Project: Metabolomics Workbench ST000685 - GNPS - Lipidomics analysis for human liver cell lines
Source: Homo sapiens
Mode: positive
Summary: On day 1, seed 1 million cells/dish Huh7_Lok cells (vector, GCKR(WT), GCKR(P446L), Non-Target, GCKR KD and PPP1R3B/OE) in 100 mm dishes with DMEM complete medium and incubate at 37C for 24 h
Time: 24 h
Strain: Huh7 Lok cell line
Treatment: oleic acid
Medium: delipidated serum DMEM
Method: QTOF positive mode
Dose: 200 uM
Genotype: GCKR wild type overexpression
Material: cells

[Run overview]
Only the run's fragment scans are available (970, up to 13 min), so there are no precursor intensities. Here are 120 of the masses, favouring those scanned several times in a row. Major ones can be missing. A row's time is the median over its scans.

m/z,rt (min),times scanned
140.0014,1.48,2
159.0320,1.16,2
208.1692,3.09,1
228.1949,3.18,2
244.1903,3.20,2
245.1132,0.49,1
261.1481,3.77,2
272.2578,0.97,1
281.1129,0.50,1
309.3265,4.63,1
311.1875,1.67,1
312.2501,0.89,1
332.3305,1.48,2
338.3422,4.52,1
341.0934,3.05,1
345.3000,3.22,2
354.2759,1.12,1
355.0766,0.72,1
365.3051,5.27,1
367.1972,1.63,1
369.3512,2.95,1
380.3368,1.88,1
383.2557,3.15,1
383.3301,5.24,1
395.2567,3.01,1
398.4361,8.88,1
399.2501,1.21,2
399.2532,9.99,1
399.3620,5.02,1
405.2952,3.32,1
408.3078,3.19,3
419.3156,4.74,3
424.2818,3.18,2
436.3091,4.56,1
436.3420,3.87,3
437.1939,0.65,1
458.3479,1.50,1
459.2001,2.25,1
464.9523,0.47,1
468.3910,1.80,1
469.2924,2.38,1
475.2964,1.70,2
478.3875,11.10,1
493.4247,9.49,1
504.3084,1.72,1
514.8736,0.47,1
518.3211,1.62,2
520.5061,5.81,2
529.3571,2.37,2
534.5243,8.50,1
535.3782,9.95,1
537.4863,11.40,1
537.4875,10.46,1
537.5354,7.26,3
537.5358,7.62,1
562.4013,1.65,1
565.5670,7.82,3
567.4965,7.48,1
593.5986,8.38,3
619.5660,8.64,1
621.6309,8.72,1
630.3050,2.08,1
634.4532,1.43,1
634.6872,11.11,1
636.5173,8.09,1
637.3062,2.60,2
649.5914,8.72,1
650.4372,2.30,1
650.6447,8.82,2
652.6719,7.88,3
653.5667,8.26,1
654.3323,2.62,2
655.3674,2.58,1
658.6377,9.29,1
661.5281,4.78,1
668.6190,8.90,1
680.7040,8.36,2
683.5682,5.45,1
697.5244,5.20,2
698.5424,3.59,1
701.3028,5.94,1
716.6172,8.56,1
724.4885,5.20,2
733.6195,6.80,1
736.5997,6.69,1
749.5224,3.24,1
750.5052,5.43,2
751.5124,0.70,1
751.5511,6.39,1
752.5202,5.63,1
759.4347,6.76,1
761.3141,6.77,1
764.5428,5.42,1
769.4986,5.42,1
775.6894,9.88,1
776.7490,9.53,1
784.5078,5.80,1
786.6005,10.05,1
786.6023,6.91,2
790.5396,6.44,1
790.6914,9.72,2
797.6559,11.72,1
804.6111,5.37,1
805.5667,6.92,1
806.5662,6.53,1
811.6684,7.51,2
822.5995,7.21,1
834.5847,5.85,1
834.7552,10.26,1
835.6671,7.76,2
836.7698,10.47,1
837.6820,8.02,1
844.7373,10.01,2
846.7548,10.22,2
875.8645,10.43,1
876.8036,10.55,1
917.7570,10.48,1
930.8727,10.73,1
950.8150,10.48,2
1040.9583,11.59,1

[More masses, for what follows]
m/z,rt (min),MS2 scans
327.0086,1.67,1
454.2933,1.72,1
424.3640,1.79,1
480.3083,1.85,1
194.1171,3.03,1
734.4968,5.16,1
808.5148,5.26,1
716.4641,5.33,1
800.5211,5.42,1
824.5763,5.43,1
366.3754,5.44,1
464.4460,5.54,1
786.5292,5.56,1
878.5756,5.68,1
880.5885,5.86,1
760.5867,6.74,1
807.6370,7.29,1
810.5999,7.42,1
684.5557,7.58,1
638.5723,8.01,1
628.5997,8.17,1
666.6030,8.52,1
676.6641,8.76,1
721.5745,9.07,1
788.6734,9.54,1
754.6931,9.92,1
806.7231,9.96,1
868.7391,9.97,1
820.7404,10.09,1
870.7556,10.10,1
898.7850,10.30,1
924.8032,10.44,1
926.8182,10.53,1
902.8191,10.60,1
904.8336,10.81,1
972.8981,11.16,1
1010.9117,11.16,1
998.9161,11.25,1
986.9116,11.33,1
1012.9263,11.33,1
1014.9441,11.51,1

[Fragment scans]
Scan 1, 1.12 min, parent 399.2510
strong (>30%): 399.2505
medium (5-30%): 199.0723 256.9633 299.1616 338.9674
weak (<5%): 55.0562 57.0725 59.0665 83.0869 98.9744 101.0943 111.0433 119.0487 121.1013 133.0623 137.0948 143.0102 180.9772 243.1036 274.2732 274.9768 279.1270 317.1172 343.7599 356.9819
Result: Fragment formulas: 299.1616 C12H28O6P+, 199.0723 C6H16O5P+. C18H39O7P, seen as [M+H]+; assigned to Tri(butoxyethyl)phosphate, CCCCOCCOP(=O)(OCCOCCCC)OCCOCCCC. Class: Organic phosphoric acids and derivatives.
Chance of each structure for C18H39O7P [M+H]+:
Tri(butoxyethyl)phosphate, CCCCOCCOP(=O)(OCCOCCCC)OCCOCCCC (0.95)
other (0.05)

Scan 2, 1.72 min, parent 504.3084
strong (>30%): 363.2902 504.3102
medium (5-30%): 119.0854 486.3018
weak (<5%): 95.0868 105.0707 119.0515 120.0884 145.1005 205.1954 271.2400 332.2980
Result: LPE 20:3, C25H46NO7P, [M+H]+; lysophosphatidylethanolamine by its class-specific fragments.

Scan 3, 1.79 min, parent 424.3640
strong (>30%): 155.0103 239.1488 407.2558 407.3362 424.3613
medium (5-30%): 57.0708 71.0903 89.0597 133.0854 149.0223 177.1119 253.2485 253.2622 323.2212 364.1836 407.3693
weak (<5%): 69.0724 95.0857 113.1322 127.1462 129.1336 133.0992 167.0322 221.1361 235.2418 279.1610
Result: Fragment formulas: 407.3362 C22H47O6+, 239.1488 C10H23O6+. Likely Laureth-5, CCCCCCCCCCCCOCCOCCOCCOCCOCCO or a close isomer (C22H46O6, [M+NH4]+).

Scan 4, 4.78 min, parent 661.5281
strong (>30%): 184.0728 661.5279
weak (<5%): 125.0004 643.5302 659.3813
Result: SM 31:1;O2, C36H73N2O6P, [M+H]+; sphingomyelin by its class-specific fragments.

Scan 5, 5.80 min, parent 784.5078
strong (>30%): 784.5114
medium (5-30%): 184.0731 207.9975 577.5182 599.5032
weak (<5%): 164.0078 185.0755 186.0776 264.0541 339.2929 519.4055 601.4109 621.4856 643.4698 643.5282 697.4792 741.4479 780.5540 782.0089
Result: Assigned product ions: 599.5032 C39H67O4+, 577.5182 C37H69O4+. Fragments are those of a phosphatidylserine. Mass fits PS 36:4, C42H74NO10P, as [M+H]+. Sum composition; the individual chains are not resolved.

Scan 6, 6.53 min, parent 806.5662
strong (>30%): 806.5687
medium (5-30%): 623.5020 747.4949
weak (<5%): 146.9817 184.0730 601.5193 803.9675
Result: Assigned product ions: 747.4949 C41H73NaO8P+, 146.9817 C2H5NaO4P+. Probably PC 36:3, C44H82NO8P, as [M+Na]+.

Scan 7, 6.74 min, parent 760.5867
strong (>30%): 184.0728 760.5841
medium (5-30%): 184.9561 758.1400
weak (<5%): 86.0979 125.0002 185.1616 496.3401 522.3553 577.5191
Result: [M+H]+ of PC 34:1, C42H82NO8P (rule-based lipid annotation). Sum composition; the individual chains are not resolved.

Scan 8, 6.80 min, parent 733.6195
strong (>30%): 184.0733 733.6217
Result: Lipid SM 36:0;O2 (C41H85N2O6P, [M+H]+); chains and positions are not fixed.

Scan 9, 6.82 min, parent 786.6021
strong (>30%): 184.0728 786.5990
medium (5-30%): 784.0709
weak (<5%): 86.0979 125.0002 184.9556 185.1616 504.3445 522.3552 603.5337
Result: Fragments are those of a phosphatidylcholine. Mass fits PC 36:2, C44H84NO8P, as [M+H]+. Only the total of carbons and double bonds is known.

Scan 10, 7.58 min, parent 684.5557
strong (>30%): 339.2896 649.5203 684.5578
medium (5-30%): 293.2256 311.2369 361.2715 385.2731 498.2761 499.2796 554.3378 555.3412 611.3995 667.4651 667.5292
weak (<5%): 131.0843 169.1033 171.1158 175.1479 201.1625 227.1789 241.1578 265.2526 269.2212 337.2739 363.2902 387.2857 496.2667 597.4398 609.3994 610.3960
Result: Assigned product ions: 667.5292 C43H71O5+, 649.5203 C43H69O4+, 339.2896 C21H39O3+. [M+NH4]+ of DG 40:7, C43H70O5 (rule-based lipid annotation). Sum composition; the individual chains are not resolved.

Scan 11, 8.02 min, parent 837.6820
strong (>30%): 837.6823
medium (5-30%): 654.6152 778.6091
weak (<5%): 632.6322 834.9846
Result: Lipid SM 42:1;O2 (C47H95N2O6P, [M+Na]+); chains and positions are not fixed.

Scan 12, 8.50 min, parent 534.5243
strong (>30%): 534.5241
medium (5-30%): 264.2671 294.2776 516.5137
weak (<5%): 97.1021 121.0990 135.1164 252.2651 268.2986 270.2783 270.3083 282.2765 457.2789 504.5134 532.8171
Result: Cer 18:1;O2/17:0, C35H69NO3, [M+H-H2O]+; ceramide by its class-specific fragments. Double-bond positions are not determined.

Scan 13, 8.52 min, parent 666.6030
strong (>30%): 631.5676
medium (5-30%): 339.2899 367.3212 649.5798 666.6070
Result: [M+NH4]+ of DG 18:1_20:1, C41H76O5 (rule-based lipid annotation).

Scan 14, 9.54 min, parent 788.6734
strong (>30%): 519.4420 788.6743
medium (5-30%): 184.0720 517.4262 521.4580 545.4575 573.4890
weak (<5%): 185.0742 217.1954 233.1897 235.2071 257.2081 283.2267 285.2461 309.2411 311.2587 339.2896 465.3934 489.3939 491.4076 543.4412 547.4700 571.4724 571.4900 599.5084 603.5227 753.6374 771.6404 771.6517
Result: Level 3: TG 46:4 | C49H86O6 | [M+NH4]+.

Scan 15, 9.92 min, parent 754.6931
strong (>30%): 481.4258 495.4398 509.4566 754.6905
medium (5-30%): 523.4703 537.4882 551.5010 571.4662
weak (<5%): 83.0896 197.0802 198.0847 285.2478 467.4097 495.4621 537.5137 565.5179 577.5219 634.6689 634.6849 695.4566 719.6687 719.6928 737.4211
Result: Fragment formulas: 537.4882 C34H65O4+, 509.4566 C32H61O4+, 495.4398 C31H59O4+, 481.4258 C30H57O4+. Level 3: TG 43:0 | C46H88O6 | [M+NH4]+. Sum composition; the individual chains are not resolved.

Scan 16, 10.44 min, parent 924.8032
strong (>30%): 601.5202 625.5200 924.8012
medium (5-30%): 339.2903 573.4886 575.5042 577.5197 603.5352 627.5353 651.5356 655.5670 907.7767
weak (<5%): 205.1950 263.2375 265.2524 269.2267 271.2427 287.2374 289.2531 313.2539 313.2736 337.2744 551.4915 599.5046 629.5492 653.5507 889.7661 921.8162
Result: Fragments: 625.5200 C41H69O4+, 603.5352 C39H71O4+, 601.5202 C39H69O4+, 577.5197 C37H69O4+. Lipid: TG 56:6 (C59H102O6, [M+NH4]+). Sum composition; the individual chains are not resolved.

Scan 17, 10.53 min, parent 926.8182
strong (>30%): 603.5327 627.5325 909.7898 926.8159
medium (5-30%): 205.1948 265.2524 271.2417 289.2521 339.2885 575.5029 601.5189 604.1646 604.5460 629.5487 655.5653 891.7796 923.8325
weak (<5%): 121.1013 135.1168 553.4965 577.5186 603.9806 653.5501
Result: [M+NH4]+ of TG 56:5, C59H104O6 (rule-based lipid annotation).

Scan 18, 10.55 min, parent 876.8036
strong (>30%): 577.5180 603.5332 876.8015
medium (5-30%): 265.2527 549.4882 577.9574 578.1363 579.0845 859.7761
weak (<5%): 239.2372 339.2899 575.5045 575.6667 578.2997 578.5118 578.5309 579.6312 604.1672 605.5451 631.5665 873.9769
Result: [M+NH4]+ of TG 52:2, C55H102O6 (rule-based lipid annotation). Sum composition; the individual chains are not resolved.

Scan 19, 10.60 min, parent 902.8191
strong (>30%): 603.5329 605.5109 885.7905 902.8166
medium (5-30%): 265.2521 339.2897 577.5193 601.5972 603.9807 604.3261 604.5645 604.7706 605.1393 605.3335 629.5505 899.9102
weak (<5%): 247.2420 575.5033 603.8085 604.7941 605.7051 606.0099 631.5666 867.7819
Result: Lipid: TG 54:3 (C57H104O6, [M+NH4]+).

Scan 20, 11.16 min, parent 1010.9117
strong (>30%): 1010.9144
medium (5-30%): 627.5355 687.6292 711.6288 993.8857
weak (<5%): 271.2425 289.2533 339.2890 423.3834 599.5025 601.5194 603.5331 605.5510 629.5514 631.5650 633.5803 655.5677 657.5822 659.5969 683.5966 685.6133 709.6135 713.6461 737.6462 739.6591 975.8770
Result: Level 3: TG 62:5 | C65H116O6 | [M+NH4]+.

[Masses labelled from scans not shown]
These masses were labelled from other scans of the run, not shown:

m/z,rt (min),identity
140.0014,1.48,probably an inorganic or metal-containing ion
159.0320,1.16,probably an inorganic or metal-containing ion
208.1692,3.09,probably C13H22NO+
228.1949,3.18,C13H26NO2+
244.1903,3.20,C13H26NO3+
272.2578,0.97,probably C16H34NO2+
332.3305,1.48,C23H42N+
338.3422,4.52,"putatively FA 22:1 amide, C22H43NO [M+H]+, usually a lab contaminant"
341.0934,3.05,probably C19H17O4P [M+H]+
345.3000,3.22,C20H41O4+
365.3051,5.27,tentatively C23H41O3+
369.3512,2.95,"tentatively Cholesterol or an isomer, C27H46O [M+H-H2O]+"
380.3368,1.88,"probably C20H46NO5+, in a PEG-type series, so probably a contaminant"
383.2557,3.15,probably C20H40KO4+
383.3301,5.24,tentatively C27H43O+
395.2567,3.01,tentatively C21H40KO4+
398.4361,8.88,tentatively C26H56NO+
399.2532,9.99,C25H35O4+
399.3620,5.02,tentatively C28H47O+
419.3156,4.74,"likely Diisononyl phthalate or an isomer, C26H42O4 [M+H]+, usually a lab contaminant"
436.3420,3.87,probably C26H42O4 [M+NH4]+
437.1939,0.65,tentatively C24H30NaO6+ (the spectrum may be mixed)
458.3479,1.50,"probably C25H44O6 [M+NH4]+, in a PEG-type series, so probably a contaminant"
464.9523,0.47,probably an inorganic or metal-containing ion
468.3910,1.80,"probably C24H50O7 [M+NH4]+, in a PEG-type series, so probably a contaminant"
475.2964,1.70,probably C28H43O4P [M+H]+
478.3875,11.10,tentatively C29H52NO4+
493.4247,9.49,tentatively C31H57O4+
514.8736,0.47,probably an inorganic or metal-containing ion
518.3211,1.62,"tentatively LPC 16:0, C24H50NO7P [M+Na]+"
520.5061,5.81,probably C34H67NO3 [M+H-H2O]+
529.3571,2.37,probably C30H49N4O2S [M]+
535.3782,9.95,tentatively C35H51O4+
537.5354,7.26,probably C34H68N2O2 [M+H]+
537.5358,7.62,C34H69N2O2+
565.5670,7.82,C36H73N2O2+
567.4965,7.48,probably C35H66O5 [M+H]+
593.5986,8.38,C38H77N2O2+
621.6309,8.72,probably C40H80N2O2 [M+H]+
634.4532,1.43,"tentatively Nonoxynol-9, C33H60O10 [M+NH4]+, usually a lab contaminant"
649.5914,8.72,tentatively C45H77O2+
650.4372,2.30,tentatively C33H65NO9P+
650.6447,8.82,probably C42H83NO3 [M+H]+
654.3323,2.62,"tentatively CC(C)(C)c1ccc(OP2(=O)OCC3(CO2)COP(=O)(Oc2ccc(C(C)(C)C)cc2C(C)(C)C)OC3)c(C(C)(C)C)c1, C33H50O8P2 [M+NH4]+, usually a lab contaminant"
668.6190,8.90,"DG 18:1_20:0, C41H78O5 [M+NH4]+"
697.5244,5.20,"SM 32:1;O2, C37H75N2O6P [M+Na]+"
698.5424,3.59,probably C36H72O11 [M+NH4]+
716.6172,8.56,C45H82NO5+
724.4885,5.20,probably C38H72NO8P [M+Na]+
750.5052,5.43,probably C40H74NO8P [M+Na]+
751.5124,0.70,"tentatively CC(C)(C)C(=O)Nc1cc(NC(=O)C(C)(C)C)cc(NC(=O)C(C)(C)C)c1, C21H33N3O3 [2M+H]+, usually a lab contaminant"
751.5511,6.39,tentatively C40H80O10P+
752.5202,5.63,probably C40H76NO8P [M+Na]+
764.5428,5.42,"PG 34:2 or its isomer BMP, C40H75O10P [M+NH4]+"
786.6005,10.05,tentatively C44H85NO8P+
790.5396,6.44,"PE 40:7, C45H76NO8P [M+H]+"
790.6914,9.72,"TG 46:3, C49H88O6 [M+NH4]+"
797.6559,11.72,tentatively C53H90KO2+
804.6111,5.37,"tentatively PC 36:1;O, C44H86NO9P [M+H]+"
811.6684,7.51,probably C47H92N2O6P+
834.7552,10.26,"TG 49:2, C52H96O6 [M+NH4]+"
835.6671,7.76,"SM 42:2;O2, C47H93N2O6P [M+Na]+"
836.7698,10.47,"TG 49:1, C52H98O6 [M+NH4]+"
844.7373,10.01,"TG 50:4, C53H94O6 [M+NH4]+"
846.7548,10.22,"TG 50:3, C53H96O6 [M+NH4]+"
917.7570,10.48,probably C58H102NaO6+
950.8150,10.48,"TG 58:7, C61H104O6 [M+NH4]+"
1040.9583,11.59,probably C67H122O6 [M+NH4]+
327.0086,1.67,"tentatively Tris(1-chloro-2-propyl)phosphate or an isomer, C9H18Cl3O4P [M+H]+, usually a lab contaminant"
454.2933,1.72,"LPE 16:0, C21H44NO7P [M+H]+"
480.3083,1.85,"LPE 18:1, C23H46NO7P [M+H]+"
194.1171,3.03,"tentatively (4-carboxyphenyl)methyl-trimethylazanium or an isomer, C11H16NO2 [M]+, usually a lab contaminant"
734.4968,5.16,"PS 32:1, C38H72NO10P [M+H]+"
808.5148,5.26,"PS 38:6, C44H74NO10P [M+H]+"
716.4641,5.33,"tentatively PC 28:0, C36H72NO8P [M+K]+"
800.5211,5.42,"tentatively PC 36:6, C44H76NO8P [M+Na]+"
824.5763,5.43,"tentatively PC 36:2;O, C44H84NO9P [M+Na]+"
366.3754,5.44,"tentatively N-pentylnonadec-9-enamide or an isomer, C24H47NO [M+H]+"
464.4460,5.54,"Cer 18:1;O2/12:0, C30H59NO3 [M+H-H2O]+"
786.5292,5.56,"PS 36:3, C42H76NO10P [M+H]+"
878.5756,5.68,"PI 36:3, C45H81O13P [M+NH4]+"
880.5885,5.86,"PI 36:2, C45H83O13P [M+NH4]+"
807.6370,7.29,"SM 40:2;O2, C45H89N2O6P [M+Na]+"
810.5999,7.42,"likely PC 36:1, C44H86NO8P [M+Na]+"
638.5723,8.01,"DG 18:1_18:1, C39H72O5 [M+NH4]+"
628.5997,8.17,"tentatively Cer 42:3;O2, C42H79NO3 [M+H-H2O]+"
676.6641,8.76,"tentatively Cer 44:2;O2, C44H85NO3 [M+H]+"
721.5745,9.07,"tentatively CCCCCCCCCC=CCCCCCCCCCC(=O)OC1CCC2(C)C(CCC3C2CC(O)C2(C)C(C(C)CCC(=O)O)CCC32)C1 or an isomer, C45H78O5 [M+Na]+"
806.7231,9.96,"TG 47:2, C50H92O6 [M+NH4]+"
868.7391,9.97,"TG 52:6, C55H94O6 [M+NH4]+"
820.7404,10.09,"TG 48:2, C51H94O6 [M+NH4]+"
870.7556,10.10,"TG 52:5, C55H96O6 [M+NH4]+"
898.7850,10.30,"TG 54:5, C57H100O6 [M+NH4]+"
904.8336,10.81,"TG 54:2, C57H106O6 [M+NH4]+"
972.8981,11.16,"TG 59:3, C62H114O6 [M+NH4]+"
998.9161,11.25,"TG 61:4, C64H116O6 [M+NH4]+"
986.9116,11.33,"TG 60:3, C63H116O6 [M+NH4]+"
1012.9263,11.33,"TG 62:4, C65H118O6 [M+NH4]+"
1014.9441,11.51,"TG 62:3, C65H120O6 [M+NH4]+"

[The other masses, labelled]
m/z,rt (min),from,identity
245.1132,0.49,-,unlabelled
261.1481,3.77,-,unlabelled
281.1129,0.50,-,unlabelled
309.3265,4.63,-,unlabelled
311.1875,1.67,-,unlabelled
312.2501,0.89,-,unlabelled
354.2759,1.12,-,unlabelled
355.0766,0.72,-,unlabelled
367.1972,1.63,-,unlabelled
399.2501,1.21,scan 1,"Tri(butoxyethyl)phosphate, C18H39O7P [M+H]+, usually a lab contaminant"
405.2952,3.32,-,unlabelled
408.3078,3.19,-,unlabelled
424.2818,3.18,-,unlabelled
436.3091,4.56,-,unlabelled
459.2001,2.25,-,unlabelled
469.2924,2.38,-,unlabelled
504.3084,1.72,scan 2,"LPE 20:3, C25H46NO7P [M+H]+"
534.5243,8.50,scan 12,"Cer 18:1;O2/17:0, C35H69NO3 [M+H-H2O]+"
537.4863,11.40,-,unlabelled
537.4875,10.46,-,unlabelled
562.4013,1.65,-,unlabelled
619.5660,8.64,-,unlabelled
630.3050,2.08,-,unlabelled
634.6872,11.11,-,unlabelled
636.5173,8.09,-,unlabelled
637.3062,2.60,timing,"probably [M+H]+ of the molecule that gives 654.3323 (C33H50O8P2), usually a lab contaminant"
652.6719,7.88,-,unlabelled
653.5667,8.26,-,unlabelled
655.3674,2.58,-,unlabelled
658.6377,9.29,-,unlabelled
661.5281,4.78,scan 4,"SM 31:1;O2, C36H73N2O6P [M+H]+"
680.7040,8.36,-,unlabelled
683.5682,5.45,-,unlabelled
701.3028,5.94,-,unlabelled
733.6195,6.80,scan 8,"SM 36:0;O2, C41H85N2O6P [M+H]+"
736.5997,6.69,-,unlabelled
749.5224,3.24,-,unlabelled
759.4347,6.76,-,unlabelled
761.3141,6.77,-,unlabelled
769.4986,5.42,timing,probably [M+Na]+ of the molecule that gives 764.5428 (PG 34:2 or its isomer BMP)
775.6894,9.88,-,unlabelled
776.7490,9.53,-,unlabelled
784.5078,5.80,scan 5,"PS 36:4, C42H74NO10P [M+H]+"
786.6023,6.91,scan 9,"PC 36:2, C44H84NO8P [M+H]+"
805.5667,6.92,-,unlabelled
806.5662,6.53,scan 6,"likely PC 36:3, C44H82NO8P [M+Na]+"
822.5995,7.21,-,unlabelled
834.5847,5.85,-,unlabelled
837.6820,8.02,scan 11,"SM 42:1;O2, C47H95N2O6P [M+Na]+"
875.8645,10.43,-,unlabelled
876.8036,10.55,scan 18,"TG 52:2, C55H102O6 [M+NH4]+"
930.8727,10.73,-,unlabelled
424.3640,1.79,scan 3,"likely Laureth-5 or an isomer, C22H46O6 [M+NH4]+, usually a lab contaminant"
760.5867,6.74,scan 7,"PC 34:1, C42H82NO8P [M+H]+"
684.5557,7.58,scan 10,"DG 40:7, C43H70O5 [M+NH4]+"
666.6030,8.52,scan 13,"DG 18:1_20:1, C41H76O5 [M+NH4]+"
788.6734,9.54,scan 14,"TG 46:4, C49H86O6 [M+NH4]+"
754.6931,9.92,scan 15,"TG 43:0, C46H88O6 [M+NH4]+"
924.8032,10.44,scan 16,"TG 56:6, C59H102O6 [M+NH4]+"
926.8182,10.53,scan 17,"TG 56:5, C59H104O6 [M+NH4]+"
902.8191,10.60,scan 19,"TG 54:3, C57H104O6 [M+NH4]+"
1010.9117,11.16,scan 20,"TG 62:5, C65H116O6 [M+NH4]+"

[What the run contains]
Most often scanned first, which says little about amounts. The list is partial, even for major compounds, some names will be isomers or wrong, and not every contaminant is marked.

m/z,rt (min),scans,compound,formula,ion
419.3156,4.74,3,"likely Diisononyl phthalate or an isomer, usually a lab contaminant",C26H42O4,[M+H]+
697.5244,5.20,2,SM 32:1;O2,C37H75N2O6P,[M+Na]+
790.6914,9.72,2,TG 46:3,C49H88O6,[M+NH4]+
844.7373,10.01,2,TG 50:4,C53H94O6,[M+NH4]+
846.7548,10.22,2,TG 50:3,C53H96O6,[M+NH4]+
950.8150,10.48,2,TG 58:7,C61H104O6,[M+NH4]+
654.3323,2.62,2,"tentatively CC(C)(C)c1ccc(OP2(=O)OCC3(CO2)COP(=O)(Oc2ccc(C(C)(C)C)cc2C(C)(C)C)OC3)c(C(C)(C)C)c1, usually a lab contaminant",C33H50O8P2,[M+NH4]+
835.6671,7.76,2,SM 42:2;O2,C47H93N2O6P,[M+Na]+
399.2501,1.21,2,"Tri(butoxyethyl)phosphate, usually a lab contaminant",C18H39O7P,[M+H]+
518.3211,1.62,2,tentatively LPC 16:0,C24H50NO7P,[M+Na]+
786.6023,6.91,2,PC 36:2,C44H84NO8P,[M+H]+
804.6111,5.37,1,tentatively PC 36:1;O,C44H86NO9P,[M+H]+
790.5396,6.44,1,PE 40:7,C45H76NO8P,[M+H]+
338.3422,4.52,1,"putatively FA 22:1 amide, usually a lab contaminant",C22H43NO,[M+H]+
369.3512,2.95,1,tentatively Cholesterol or an isomer,C27H46O,[M+H-H2O]+
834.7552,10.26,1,TG 49:2,C52H96O6,[M+NH4]+
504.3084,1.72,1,LPE 20:3,C25H46NO7P,[M+H]+
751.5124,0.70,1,"tentatively CC(C)(C)C(=O)Nc1cc(NC(=O)C(C)(C)C)cc(NC(=O)C(C)(C)C)c1, usually a lab contaminant",C21H33N3O3,[2M+H]+
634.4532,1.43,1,"tentatively Nonoxynol-9, usually a lab contaminant",C33H60O10,[M+NH4]+
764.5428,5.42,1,PG 34:2 or its isomer BMP,C40H75O10P,[M+NH4]+
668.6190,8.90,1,DG 18:1_20:0,C41H78O5,[M+NH4]+
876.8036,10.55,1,TG 52:2,C55H102O6,[M+NH4]+
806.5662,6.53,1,likely PC 36:3,C44H82NO8P,[M+Na]+
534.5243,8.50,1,Cer 18:1;O2/17:0,C35H69NO3,[M+H-H2O]+
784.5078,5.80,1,PS 36:4,C42H74NO10P,[M+H]+
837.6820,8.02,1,SM 42:1;O2,C47H95N2O6P,[M+Na]+
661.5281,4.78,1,SM 31:1;O2,C36H73N2O6P,[M+H]+
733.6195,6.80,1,SM 36:0;O2,C41H85N2O6P,[M+H]+
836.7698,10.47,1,TG 49:1,C52H98O6,[M+NH4]+
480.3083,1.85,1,LPE 18:1,C23H46NO7P,[M+H]+
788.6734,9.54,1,TG 46:4,C49H86O6,[M+NH4]+
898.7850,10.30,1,TG 54:5,C57H100O6,[M+NH4]+
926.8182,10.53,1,TG 56:5,C59H104O6,[M+NH4]+
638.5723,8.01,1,DG 18:1_18:1,C39H72O5,[M+NH4]+
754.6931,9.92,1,TG 43:0,C46H88O6,[M+NH4]+
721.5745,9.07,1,tentatively CCCCCCCCCC=CCCCCCCCCCC(=O)OC1CCC2(C)C(CCC3C2CC(O)C2(C)C(C(C)CCC(=O)O)CCC32)C1 or an isomer,C45H78O5,[M+Na]+
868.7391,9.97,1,TG 52:6,C55H94O6,[M+NH4]+
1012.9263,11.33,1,TG 62:4,C65H118O6,[M+NH4]+
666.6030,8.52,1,DG 18:1_20:1,C41H76O5,[M+NH4]+
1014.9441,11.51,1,TG 62:3,C65H120O6,[M+NH4]+
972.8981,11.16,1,TG 59:3,C62H114O6,[M+NH4]+
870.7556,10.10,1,TG 52:5,C55H96O6,[M+NH4]+
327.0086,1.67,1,"tentatively Tris(1-chloro-2-propyl)phosphate or an isomer, usually a lab contaminant",C9H18Cl3O4P,[M+H]+
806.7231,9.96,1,TG 47:2,C50H92O6,[M+NH4]+
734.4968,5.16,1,PS 32:1,C38H72NO10P,[M+H]+
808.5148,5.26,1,PS 38:6,C44H74NO10P,[M+H]+
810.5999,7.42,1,likely PC 36:1,C44H86NO8P,[M+Na]+
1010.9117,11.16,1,TG 62:5,C65H116O6,[M+NH4]+
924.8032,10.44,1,TG 56:6,C59H102O6,[M+NH4]+
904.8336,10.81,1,TG 54:2,C57H106O6,[M+NH4]+
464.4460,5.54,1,Cer 18:1;O2/12:0,C30H59NO3,[M+H-H2O]+
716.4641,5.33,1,tentatively PC 28:0,C36H72NO8P,[M+K]+
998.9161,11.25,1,TG 61:4,C64H116O6,[M+NH4]+
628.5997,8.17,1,tentatively Cer 42:3;O2,C42H79NO3,[M+H-H2O]+
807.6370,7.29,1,SM 40:2;O2,C45H89N2O6P,[M+Na]+
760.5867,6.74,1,PC 34:1,C42H82NO8P,[M+H]+
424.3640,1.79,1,"likely Laureth-5 or an isomer, usually a lab contaminant",C22H46O6,[M+NH4]+
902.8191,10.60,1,TG 54:3,C57H104O6,[M+NH4]+
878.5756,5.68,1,PI 36:3,C45H81O13P,[M+NH4]+
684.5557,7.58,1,DG 40:7,C43H70O5,[M+NH4]+
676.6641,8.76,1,tentatively Cer 44:2;O2,C44H85NO3,[M+H]+
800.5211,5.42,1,tentatively PC 36:6,C44H76NO8P,[M+Na]+
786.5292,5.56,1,PS 36:3,C42H76NO10P,[M+H]+
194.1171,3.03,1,"tentatively (4-carboxyphenyl)methyl-trimethylazanium or an isomer, usually a lab contaminant",C11H16NO2,[M]+
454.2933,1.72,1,LPE 16:0,C21H44NO7P,[M+H]+
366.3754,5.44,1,tentatively N-pentylnonadec-9-enamide or an isomer,C24H47NO,[M+H]+
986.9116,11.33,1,TG 60:3,C63H116O6,[M+NH4]+
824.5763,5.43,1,tentatively PC 36:2;O,C44H84NO9P,[M+Na]+
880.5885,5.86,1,PI 36:2,C45H83O13P,[M+NH4]+
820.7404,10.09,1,TG 48:2,C51H94O6,[M+NH4]+